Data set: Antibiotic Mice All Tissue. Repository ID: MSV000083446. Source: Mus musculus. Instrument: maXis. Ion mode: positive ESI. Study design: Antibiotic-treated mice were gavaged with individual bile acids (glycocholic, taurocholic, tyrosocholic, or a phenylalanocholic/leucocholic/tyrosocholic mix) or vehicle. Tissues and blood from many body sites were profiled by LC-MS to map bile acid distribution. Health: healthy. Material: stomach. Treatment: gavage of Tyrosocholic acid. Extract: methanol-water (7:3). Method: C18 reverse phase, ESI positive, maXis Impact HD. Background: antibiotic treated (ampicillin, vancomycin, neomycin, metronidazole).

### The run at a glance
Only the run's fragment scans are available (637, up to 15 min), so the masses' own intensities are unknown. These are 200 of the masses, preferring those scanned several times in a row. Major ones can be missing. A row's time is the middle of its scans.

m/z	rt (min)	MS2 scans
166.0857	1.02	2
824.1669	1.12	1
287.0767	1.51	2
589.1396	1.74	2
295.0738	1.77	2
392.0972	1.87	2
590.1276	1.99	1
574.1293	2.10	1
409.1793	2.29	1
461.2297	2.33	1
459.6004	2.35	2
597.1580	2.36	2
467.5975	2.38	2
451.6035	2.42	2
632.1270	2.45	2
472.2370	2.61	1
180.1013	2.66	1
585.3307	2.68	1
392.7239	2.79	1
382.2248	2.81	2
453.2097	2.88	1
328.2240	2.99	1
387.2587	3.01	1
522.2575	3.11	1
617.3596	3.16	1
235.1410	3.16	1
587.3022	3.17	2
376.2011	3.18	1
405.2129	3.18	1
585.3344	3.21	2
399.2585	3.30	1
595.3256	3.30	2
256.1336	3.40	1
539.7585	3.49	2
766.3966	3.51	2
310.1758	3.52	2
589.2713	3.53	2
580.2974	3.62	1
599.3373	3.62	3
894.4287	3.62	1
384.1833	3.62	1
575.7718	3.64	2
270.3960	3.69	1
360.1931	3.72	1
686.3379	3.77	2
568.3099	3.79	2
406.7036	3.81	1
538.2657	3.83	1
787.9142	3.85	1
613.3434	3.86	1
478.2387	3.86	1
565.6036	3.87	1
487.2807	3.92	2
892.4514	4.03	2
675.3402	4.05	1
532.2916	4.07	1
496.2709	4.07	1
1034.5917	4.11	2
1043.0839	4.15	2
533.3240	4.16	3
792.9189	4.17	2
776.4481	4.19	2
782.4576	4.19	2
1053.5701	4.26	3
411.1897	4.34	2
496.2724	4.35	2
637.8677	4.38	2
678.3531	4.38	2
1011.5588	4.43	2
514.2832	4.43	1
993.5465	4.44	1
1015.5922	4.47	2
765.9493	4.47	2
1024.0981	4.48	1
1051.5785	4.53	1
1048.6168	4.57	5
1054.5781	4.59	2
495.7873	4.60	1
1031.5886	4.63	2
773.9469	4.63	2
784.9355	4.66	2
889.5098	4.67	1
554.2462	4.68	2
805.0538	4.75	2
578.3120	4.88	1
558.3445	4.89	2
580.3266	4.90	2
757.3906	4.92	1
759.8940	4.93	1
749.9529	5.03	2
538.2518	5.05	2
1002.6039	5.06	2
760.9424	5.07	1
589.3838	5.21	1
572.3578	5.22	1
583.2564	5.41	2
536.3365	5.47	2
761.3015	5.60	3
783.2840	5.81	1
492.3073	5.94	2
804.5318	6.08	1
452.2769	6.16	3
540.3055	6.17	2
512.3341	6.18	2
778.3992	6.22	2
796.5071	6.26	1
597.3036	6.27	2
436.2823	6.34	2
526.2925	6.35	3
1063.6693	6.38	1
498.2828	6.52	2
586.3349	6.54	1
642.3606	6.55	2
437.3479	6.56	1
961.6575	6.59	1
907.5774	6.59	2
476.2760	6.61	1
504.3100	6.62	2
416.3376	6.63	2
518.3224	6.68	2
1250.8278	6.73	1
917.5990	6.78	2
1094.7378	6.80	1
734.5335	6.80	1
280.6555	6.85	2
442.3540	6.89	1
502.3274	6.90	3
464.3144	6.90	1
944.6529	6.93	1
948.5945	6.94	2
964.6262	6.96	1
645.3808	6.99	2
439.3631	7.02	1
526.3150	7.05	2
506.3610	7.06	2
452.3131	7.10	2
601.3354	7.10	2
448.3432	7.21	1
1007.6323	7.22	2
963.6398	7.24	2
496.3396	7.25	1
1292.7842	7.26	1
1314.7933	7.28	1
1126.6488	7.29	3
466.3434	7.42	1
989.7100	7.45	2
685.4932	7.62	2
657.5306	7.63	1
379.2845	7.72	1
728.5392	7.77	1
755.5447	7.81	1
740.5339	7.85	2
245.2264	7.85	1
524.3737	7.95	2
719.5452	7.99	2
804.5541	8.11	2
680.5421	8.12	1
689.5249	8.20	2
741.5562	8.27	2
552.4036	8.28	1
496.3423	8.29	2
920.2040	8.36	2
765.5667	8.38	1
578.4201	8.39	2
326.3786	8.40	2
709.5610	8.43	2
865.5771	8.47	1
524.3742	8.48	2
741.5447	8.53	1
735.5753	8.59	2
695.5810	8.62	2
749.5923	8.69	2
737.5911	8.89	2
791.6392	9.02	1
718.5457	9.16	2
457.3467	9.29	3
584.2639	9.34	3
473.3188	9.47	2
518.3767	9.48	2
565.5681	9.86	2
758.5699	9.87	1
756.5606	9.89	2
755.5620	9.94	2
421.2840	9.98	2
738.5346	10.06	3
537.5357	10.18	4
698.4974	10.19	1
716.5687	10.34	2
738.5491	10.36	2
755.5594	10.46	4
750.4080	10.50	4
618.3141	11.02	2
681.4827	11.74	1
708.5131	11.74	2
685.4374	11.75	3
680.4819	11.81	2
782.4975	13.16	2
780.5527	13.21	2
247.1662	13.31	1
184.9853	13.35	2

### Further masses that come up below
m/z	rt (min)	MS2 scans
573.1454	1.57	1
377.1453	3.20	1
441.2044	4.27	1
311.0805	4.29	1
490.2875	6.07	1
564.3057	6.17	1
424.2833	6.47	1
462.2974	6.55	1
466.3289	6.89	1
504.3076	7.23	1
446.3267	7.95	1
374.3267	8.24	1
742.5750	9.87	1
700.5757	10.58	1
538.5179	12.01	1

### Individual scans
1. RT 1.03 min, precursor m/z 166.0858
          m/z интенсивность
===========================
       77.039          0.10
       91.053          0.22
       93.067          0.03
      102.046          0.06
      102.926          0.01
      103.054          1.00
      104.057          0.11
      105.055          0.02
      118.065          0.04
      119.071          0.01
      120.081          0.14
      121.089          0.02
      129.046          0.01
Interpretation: Tentative: Phenylalanine (C9H11NO2, [M+H]+), NC(Cc1ccccc1)C(=O)O, or a close isomer. Class: Organic acids and derivatives > Carboxylic acids and derivatives.
Fragment ions:
77.039: C6H5+ (loss of C3H7NO2)
91.053: C7H7+ (loss of C2H5NO2)
103.054: C8H7+ (loss of CH5NO2)
118.065: C8H8N+ (loss of CH4O2)
120.081: C8H10N+ (loss of CH2O2)

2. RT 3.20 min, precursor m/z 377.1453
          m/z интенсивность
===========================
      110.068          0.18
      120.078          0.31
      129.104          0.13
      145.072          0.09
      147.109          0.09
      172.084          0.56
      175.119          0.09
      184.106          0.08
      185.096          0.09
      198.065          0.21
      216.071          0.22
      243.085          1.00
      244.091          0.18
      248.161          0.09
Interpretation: Likely Riboflavin, Cc1cc2nc3c(=O)[nH]c(=O)nc-3n(CC(O)C(O)C(O)CO)c2cc1C (C17H20N4O6, [M+H]+). Confidence 0.78. Class: Pteridines and derivatives.
Fragment ions:
145.072: C4H9N4O2+
175.119: C6H15N4O2+
185.096: C13H13O+
198.065: C11H8N3O+
Chance of each structure for C17H20N4O6 [M+H]+:
Riboflavin, Cc1cc2nc3c(=O)[nH]c(=O)nc-3n(CC(O)C(O)C(O)CO)c2cc1C: 78%
Cc1cc2nc(-c3nnco3)c(=O)n(CC(O)C(O)C(O)CO)c2cc1C: 7%
Cc1cc2nc3[nH]c(=O)n(CC(O)C(O)C(O)CO)c(=O)c3nc2cc1C: 6%
not listed: 9%

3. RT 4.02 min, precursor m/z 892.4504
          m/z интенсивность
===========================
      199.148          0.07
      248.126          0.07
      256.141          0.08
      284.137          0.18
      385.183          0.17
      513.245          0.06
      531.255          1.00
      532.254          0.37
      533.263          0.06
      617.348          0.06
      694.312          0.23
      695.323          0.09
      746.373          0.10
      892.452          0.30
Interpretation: Likely CC(C)C(N)C(=O)NC(C(=O)NC(Cc1ccc(O)cc1)C(=O)N1CCCC1C(=O)NC(Cc1c[nH]c2ccccc12)C(=O)NC(C(=O)NC(CCC(N)=O)C(=O)O)C(C)O)C(C)C or a close isomer (C44H61N9O11, [M+H]+). Confidence 0.75. Class: Polypeptides.
Fragment ions:
199.148: C15H19+
248.126: C10H14N7O+
694.312: C29H44N9O11+
892.452: precursor

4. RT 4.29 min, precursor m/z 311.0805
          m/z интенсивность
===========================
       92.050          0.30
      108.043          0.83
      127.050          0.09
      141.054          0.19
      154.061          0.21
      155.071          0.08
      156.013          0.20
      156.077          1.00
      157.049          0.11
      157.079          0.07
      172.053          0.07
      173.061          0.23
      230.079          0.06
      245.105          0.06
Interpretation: Tentative: Sulfadimethoxine (C12H14N4O4S, [M+H]+), COc1cc(NS(=O)(=O)c2ccc(N)cc2)nc(OC)n1, or a close isomer. The isomer Sulfadoxine (COc1ncnc(NS(=O)(=O)c2ccc(N)cc2)c1OC) fits about as well. Class: Benzene and substituted derivatives.
Fragment ions:
92.050: C6H6N+
108.043: C6H6NO+
127.050: C5H7N2O2+
141.054: C7H9O3+
154.061: C6H8N3O2+
156.077: C6H10N3O2+
157.049: C7H9O4+

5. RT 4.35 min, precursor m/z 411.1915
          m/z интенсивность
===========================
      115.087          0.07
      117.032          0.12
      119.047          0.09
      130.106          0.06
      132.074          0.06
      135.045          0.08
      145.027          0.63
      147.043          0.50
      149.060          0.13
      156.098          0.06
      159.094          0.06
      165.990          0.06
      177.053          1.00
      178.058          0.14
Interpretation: Likely COc1cc(C=CC(=O)NCCCCNC(=O)C=Cc2ccc(O)cc2)ccc1O (C23H26N2O5, [M+H]+). Confidence 0.77. Class: Cinnamic acids and derivatives.
Fragment ions:
115.087: C5H11N2O+
135.045: C8H7O2+
147.043: C9H7O2+ coumaroyl acylium
149.060: C9H9O2+
177.053: C10H9O3+ feruloyl acylium
Chance of each structure for C23H26N2O5 [M+H]+:
COc1cc(C=CC(=O)NCCCCNC(=O)C=Cc2ccc(O)cc2)ccc1O: 77%
not listed: 23%

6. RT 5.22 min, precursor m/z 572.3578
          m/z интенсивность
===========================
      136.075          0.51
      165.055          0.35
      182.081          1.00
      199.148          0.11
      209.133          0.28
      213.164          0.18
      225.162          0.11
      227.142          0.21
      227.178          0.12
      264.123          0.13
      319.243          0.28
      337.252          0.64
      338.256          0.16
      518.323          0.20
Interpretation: Putatively Tyr-CA (C33H49NO7, [M+H]+): CC(CCC(=O)NC(Cc1ccc(O)cc1)C(=O)O)C1CCC2C3C(O)CC4CC(O)CCC4(C)C3CC(O)C12C.
Fragment ions:
136.075: C8H10NO+ tyrosine immonium
165.055: C9H9O3+
182.081: C9H12NO3+
199.148: C15H19+
209.133: C16H17+
213.164: C16H21+
227.142: C16H19O+
264.123: C14H18NO4+
319.243: C24H31+
337.252: C24H33O+

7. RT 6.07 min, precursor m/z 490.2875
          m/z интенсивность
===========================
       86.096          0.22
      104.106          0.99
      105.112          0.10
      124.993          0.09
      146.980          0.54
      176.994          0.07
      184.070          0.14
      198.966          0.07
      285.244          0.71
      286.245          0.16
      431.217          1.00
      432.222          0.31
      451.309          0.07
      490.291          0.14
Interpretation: Level 3: C22H46NO7P | [M+Na]+ | LPC 14:0 or isomer. Belongs to lysophosphatidylcholine.
Fragment ions:
86.096: C5H12N+
104.106: C5H14NO+
431.217: C19H37NaO7P+ (loss of C3H9N)
490.291: precursor

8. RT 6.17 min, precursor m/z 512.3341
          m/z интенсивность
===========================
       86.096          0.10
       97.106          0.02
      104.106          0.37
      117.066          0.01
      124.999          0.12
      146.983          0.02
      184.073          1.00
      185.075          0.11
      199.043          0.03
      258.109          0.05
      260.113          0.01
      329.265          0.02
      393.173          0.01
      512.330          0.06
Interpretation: A weak lead: LPC 16:0;O, C24H50NO8P, [M+H]+. Confidence 0.95.
Fragment ions:
86.096: C5H12N+
104.106: C5H14NO+
124.999: C2H6O4P+
184.073: C5H15NO4P+
258.109: C8H21NO6P+
512.330: precursor

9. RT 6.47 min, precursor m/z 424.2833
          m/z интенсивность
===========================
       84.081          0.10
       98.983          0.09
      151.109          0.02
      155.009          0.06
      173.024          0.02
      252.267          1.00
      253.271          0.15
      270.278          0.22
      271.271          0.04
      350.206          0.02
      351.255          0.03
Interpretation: Probably LPE O-15:1, C20H42NO6P, as [M+H]+. Confidence 0.88.
Fragment ions:
84.081: C5H10N+
155.009: C3H8O5P+
252.267: C17H34N+
270.278: C17H36NO+

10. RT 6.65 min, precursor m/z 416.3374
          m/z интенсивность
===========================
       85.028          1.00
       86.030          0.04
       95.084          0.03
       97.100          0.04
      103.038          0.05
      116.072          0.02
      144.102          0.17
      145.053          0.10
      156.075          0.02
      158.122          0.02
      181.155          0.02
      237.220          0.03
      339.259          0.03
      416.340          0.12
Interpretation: [M+H]+ of CAR 16:0;O, C23H45NO5 (rule-based lipid annotation).
Fragment ions:
85.028: C4H5O2+
103.038: C4H7O3+
144.102: C7H14NO2+
416.340: precursor

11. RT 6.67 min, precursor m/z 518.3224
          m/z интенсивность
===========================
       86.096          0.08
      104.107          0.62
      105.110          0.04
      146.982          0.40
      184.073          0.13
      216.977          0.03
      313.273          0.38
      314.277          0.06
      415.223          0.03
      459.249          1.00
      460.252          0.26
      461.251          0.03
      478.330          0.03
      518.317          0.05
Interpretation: C24H50NO7P, [M+Na]+: LPC 16:0 or an isomer (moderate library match). Belongs to lysophosphatidylcholine.
Fragment ions:
86.096: C5H12N+
104.107: C5H14NO+
146.982: C2H5NaO4P+
313.273: C19H37O3+
415.223: C19H37NaO6P+
459.249: C21H41NaO7P+ (loss of C3H9N)
518.317: precursor

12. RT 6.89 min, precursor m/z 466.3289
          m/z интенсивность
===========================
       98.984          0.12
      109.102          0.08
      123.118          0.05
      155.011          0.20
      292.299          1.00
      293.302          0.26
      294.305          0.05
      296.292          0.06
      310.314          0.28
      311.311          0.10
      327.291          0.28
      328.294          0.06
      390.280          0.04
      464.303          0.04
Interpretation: Probably LPE O-18:1, C23H48NO6P, as [M+H]+. This scan alone may not settle the call. Confidence 0.82.
Fragment ions:
98.984: H4O4P+
109.102: C8H13+
292.299: C20H38N+
327.291: C20H39O3+

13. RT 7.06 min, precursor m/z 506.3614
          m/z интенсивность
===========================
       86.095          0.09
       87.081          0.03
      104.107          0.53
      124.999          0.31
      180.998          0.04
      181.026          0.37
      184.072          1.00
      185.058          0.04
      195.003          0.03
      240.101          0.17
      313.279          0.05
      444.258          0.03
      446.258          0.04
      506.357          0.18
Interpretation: [M+H]+ of LPC O-18:2, C26H52NO6P. Confidence 0.93.
Fragment ions:
104.107: C5H14NO+
124.999: C2H6O4P+
181.026: C5H10O5P+
184.072: C5H15NO4P+
506.357: precursor

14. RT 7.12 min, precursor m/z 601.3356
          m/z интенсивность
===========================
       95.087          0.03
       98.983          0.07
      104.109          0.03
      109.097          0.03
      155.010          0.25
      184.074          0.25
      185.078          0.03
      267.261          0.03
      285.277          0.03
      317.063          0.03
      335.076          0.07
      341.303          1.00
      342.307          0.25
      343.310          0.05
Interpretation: Probably LPI 18:0, C27H53O12P, as [M+H]+. This scan alone may not settle the call. Confidence 0.76.
Fragment ions:
98.983: H4O4P+
155.010: C3H8O5P+
341.303: C21H41O3+

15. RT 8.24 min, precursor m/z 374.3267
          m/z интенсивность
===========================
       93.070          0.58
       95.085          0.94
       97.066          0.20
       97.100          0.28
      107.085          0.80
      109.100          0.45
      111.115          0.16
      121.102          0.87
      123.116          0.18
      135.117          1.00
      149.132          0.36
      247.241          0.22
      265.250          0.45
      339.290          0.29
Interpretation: Probably MG 18:1, C21H40O4, as [M+NH4]+. Confidence 0.82.
Fragment ions:
93.070: C7H9+
95.085: C7H11+
97.066: C6H9O+
107.085: C8H11+
109.100: C8H13+
121.102: C9H13+
123.116: C9H15+
135.117: C10H15+
149.132: C11H17+
247.241: C18H31+
339.290: C21H39O3+ (loss of H2O + NH3)

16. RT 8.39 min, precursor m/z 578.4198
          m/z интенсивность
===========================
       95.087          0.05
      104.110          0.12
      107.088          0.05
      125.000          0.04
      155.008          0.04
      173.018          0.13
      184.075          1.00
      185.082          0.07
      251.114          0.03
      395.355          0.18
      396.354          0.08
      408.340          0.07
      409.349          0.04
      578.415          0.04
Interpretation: [M+H]+ of LPC 22:1, C30H60NO7P. Confidence 0.92.
Fragment ions:
125.000: C2H6O4P+
184.075: C12H10NO+
395.355: C28H45N+•
578.415: precursor

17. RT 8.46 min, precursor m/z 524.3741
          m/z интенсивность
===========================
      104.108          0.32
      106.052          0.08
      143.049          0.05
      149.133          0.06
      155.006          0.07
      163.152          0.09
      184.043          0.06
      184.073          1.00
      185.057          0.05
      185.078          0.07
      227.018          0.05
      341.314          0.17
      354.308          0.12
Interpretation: Level 3: LPC 18:0 | C26H54NO7P | [M+H]+.
Fragment ions:
104.108: C5H14NO+
143.049: C10H7O+
149.133: C11H17+
184.073: C5H15NO4P+
185.057: C5H14O5P+

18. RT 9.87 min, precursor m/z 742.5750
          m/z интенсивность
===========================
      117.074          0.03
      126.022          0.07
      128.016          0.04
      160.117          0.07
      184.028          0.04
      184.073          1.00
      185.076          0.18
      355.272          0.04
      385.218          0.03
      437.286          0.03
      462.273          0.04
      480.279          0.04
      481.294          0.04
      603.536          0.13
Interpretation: Lipid: PC O-34:3 (C42H80NO7P, [M+H]+).
Fragment ions:
184.073: C5H15NO4P+
603.536: C39H71O4+

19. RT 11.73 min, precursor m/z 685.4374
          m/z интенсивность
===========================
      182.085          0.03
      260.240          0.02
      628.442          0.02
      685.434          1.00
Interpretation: Likely Tris(2,4-di-tert-butylphenyl)phosphate, CC(C)(C)c1ccc(OP(=O)(Oc2ccc(C(C)(C)C)cc2C(C)(C)C)Oc2ccc(C(C)(C)C)cc2C(C)(C)C)c(C(C)(C)C)c1 (C42H63O4P, [M+Na]+). Confidence 0.78. Class: Organic phosphoric acids and derivatives. This ion alone may not settle the call.

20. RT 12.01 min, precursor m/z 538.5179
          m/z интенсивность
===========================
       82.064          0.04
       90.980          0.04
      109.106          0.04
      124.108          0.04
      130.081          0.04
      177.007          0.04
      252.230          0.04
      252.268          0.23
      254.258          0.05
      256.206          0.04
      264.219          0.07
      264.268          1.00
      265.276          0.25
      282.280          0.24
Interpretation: ceramide; Cer 18:1;O2/16:0; C34H67NO3; [M+H]+.
Fragment ions:
82.064: C5H8N+
252.268: C17H34N+
264.268: C18H34N+
282.280: C18H36NO+

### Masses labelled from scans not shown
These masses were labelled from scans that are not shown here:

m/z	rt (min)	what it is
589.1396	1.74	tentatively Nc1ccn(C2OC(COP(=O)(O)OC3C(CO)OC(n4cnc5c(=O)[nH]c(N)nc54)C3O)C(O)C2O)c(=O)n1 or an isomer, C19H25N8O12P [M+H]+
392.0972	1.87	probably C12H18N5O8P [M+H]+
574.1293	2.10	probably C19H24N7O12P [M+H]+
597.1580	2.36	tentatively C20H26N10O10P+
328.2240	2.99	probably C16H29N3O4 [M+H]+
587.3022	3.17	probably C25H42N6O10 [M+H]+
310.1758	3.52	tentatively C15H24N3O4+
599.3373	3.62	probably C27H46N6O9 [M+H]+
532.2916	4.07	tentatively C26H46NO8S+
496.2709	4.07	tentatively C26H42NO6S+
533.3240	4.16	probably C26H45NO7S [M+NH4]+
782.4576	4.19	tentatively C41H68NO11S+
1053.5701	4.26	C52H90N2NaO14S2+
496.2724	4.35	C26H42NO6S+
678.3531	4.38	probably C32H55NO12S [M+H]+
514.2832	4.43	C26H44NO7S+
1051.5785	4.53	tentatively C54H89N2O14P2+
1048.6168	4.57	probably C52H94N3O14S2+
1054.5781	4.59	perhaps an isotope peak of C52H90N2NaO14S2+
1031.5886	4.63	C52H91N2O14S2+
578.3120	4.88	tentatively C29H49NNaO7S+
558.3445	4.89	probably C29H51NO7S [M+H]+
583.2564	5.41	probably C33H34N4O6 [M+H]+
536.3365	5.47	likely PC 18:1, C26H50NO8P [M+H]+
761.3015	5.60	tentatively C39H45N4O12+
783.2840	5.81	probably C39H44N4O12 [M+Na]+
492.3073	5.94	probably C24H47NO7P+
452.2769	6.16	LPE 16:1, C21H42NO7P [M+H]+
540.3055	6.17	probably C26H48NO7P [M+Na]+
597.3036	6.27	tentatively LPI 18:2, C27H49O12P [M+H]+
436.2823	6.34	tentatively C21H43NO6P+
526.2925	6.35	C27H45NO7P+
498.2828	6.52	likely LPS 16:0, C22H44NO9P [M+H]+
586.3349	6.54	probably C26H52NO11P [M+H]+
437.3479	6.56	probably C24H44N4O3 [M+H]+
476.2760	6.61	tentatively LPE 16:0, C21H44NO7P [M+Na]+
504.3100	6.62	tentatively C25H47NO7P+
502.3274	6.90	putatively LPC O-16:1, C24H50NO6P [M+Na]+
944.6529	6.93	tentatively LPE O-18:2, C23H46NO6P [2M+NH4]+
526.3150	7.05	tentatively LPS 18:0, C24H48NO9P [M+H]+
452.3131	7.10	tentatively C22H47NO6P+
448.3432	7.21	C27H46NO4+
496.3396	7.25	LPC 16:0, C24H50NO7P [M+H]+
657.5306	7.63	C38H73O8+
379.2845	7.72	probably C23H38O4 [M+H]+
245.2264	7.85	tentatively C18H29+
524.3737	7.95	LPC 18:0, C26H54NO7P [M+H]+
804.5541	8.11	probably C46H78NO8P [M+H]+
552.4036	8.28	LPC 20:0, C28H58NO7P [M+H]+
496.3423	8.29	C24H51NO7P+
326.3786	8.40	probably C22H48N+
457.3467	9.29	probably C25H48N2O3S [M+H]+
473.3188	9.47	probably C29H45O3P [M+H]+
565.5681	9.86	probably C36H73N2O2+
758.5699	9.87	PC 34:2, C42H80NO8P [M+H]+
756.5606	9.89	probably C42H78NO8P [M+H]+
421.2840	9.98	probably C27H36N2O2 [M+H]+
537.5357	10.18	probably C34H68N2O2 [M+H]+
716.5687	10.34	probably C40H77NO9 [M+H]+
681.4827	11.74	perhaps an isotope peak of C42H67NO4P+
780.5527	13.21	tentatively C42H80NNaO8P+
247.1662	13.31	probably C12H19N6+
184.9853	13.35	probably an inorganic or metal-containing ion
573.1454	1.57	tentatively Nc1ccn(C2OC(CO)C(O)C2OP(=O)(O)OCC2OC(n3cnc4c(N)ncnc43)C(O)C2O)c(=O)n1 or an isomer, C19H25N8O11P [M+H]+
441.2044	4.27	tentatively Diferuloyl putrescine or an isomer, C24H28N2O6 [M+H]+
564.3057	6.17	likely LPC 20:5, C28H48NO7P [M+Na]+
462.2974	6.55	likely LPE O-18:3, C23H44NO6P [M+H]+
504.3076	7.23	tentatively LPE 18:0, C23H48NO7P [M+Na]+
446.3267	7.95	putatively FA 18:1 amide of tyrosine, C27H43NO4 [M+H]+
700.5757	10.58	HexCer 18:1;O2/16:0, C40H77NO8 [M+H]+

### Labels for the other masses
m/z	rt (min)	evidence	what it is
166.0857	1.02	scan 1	tentatively Phenylalanine or an isomer, C9H11NO2 [M+H]+
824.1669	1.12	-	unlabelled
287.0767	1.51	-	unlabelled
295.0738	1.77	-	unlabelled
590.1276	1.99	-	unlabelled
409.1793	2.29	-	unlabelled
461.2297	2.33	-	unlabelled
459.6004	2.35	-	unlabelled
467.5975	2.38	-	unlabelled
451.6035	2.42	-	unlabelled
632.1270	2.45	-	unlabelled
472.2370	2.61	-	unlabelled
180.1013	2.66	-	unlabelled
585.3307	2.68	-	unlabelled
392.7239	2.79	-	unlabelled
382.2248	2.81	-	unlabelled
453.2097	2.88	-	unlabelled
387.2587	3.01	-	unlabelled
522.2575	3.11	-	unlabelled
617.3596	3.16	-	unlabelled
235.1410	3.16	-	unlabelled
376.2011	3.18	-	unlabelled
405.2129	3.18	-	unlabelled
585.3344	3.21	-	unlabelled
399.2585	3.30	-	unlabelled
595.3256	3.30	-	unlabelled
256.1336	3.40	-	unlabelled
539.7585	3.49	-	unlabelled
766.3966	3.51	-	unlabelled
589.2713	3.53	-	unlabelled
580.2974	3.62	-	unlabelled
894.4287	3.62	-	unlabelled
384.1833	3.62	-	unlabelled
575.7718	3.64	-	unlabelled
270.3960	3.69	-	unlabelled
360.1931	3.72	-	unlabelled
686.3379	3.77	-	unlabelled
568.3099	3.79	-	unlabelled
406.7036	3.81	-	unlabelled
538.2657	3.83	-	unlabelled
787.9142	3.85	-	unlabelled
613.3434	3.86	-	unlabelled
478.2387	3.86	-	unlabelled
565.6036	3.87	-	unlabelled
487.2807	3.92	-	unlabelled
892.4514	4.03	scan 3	likely CC(C)C(N)C(=O)NC(C(=O)NC(Cc1ccc(O)cc1)C(=O)N1CCCC1C(=O)NC(Cc1c[nH]c2ccccc12)C(=O)NC(C(=O)NC(CCC(N)=O)C(=O)O)C(C)O)C(C)C or an isomer, C44H61N9O11 [M+H]+
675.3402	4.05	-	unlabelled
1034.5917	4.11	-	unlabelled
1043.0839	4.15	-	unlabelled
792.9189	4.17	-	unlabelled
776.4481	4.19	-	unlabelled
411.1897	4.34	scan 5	likely COc1cc(C=CC(=O)NCCCCNC(=O)C=Cc2ccc(O)cc2)ccc1O, C23H26N2O5 [M+H]+
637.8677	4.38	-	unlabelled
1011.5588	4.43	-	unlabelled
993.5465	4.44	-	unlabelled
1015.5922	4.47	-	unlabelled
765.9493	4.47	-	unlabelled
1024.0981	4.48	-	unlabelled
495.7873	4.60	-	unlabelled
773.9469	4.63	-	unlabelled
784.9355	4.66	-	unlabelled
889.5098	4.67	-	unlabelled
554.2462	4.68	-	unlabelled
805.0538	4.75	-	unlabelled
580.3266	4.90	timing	probably [M+Na]+ of the molecule that gives 558.3445 (C29H51NO7S)
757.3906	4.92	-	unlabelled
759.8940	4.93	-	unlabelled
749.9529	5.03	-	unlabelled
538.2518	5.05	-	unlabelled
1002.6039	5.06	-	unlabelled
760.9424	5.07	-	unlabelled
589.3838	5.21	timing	probably [M+NH4]+ of the molecule that gives 572.3578 (putatively Tyr-CA)
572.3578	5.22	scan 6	putatively Tyr-CA, C33H49NO7 [M+H]+
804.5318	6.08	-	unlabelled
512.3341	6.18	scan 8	tentatively LPC 16:0;O, C24H50NO8P [M+H]+
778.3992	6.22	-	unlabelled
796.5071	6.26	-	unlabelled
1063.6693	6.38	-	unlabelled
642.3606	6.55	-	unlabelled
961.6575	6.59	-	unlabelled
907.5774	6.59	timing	probably [2M+H]+ of the molecule that gives 476.2760 (tentatively LPE 16:0)
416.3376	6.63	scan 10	CAR 16:0;O, C23H45NO5 [M+H]+
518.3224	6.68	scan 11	tentatively LPC 16:0 or an isomer, C24H50NO7P [M+Na]+
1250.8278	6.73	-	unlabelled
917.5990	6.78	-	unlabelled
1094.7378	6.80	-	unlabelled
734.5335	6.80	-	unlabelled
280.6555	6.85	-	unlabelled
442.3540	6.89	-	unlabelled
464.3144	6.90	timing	probably [M+H]+ of the molecule that gives 944.6529 (tentatively LPE O-18:2)
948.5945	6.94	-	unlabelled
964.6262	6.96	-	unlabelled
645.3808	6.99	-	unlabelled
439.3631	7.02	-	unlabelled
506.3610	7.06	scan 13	LPC O-18:2, C26H52NO6P [M+H]+
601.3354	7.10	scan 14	likely LPI 18:0, C27H53O12P [M+H]+
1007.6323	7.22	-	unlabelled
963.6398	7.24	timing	probably [2M+H]+ of the molecule that gives 504.3076 (tentatively LPE 18:0)
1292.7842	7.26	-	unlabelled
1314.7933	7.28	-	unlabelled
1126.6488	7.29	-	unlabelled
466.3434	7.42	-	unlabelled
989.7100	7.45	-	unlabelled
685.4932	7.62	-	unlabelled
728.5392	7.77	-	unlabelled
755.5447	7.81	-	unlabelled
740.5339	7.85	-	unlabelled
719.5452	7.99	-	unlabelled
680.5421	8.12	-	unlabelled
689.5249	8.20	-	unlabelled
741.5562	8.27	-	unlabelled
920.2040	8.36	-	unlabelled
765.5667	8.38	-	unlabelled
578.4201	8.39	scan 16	LPC 22:1, C30H60NO7P [M+H]+
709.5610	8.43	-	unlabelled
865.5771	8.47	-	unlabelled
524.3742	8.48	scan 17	LPC 18:0, C26H54NO7P [M+H]+
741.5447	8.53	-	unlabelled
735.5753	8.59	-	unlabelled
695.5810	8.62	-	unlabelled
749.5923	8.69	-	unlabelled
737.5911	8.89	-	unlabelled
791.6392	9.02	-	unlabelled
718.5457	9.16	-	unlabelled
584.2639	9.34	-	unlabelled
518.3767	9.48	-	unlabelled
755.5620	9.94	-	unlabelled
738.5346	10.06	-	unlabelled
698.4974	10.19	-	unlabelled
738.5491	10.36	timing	probably [M+Na]+ of the molecule that gives 716.5687 (C40H77NO9)
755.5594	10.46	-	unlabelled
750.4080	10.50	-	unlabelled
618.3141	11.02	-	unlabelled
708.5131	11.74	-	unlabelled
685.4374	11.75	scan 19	likely Tris(2,4-di-tert-butylphenyl)phosphate, C42H63O4P [M+Na]+, usually a lab contaminant
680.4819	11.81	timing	probably [M+NH4]+ of the molecule that gives 685.4374 (likely Tris(2,4-di-tert-butylphenyl)phosphate), usually a lab contaminant
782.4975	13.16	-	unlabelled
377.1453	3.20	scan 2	likely Riboflavin, C17H20N4O6 [M+H]+
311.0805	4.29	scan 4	tentatively Sulfadimethoxine or an isomer, C12H14N4O4S [M+H]+, often an added standard
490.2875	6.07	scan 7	tentatively LPC 14:0 or an isomer, C22H46NO7P [M+Na]+
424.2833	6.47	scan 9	likely LPE O-15:1, C20H42NO6P [M+H]+
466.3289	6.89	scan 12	likely LPE O-18:1, C23H48NO6P [M+H]+
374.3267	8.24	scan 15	likely MG 18:1, C21H40O4 [M+NH4]+
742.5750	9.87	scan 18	PC O-34:3, C42H80NO7P [M+H]+
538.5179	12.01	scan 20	Cer 18:1;O2/16:0, C34H67NO3 [M+H]+

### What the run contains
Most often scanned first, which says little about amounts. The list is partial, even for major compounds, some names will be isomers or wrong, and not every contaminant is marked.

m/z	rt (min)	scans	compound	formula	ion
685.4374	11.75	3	likely Tris(2,4-di-tert-butylphenyl)phosphate, usually a lab contaminant	C42H63O4P	[M+Na]+
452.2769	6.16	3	LPE 16:1	C21H42NO7P	[M+H]+
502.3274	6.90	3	putatively LPC O-16:1	C24H50NO6P	[M+Na]+
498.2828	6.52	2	likely LPS 16:0	C22H44NO9P	[M+H]+
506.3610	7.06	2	LPC O-18:2	C26H52NO6P	[M+H]+
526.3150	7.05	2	tentatively LPS 18:0	C24H48NO9P	[M+H]+
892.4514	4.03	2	likely CC(C)C(N)C(=O)NC(C(=O)NC(Cc1ccc(O)cc1)C(=O)N1CCCC1C(=O)NC(Cc1c[nH]c2ccccc12)C(=O)NC(C(=O)NC(CCC(N)=O)C(=O)O)C(C)O)C(C)C or an isomer	C44H61N9O11	[M+H]+
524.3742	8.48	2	LPC 18:0	C26H54NO7P	[M+H]+
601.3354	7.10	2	likely LPI 18:0	C27H53O12P	[M+H]+
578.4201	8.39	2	LPC 22:1	C30H60NO7P	[M+H]+
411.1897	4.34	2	likely COc1cc(C=CC(=O)NCCCCNC(=O)C=Cc2ccc(O)cc2)ccc1O	C23H26N2O5	[M+H]+
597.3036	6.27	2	tentatively LPI 18:2	C27H49O12P	[M+H]+
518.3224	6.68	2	tentatively LPC 16:0 or an isomer	C24H50NO7P	[M+Na]+
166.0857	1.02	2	tentatively Phenylalanine or an isomer	C9H11NO2	[M+H]+
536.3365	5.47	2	likely PC 18:1	C26H50NO8P	[M+H]+
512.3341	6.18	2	tentatively LPC 16:0;O	C24H50NO8P	[M+H]+
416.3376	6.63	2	CAR 16:0;O	C23H45NO5	[M+H]+
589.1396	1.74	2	tentatively Nc1ccn(C2OC(COP(=O)(O)OC3C(CO)OC(n4cnc5c(=O)[nH]c(N)nc54)C3O)C(O)C2O)c(=O)n1 or an isomer	C19H25N8O12P	[M+H]+
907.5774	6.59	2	tentatively LPE 16:0	C21H44NO7P	probably [2M+H]+
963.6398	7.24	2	tentatively LPE 18:0	C23H48NO7P	probably [2M+H]+
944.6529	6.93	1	tentatively LPE O-18:2	C23H46NO6P	[2M+NH4]+
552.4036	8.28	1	LPC 20:0	C28H58NO7P	[M+H]+
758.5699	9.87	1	PC 34:2	C42H80NO8P	[M+H]+
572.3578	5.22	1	putatively Tyr-CA	C33H49NO7	[M+H]+
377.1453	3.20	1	likely Riboflavin	C17H20N4O6	[M+H]+
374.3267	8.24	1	likely MG 18:1	C21H40O4	[M+NH4]+
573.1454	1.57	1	tentatively Nc1ccn(C2OC(CO)C(O)C2OP(=O)(O)OCC2OC(n3cnc4c(N)ncnc43)C(O)C2O)c(=O)n1 or an isomer	C19H25N8O11P	[M+H]+
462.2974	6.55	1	likely LPE O-18:3	C23H44NO6P	[M+H]+
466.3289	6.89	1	likely LPE O-18:1	C23H48NO6P	[M+H]+
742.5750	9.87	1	PC O-34:3	C42H80NO7P	[M+H]+
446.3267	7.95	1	putatively FA 18:1 amide of tyrosine	C27H43NO4	[M+H]+
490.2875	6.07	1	tentatively LPC 14:0 or an isomer	C22H46NO7P	[M+Na]+
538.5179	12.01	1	Cer 18:1;O2/16:0	C34H67NO3	[M+H]+
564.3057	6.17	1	likely LPC 20:5	C28H48NO7P	[M+Na]+
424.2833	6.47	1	likely LPE O-15:1	C20H42NO6P	[M+H]+
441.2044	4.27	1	tentatively Diferuloyl putrescine or an isomer	C24H28N2O6	[M+H]+
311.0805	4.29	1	tentatively Sulfadimethoxine or an isomer, often an added standard	C12H14N4O4S	[M+H]+
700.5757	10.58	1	HexCer 18:1;O2/16:0	C40H77NO8	[M+H]+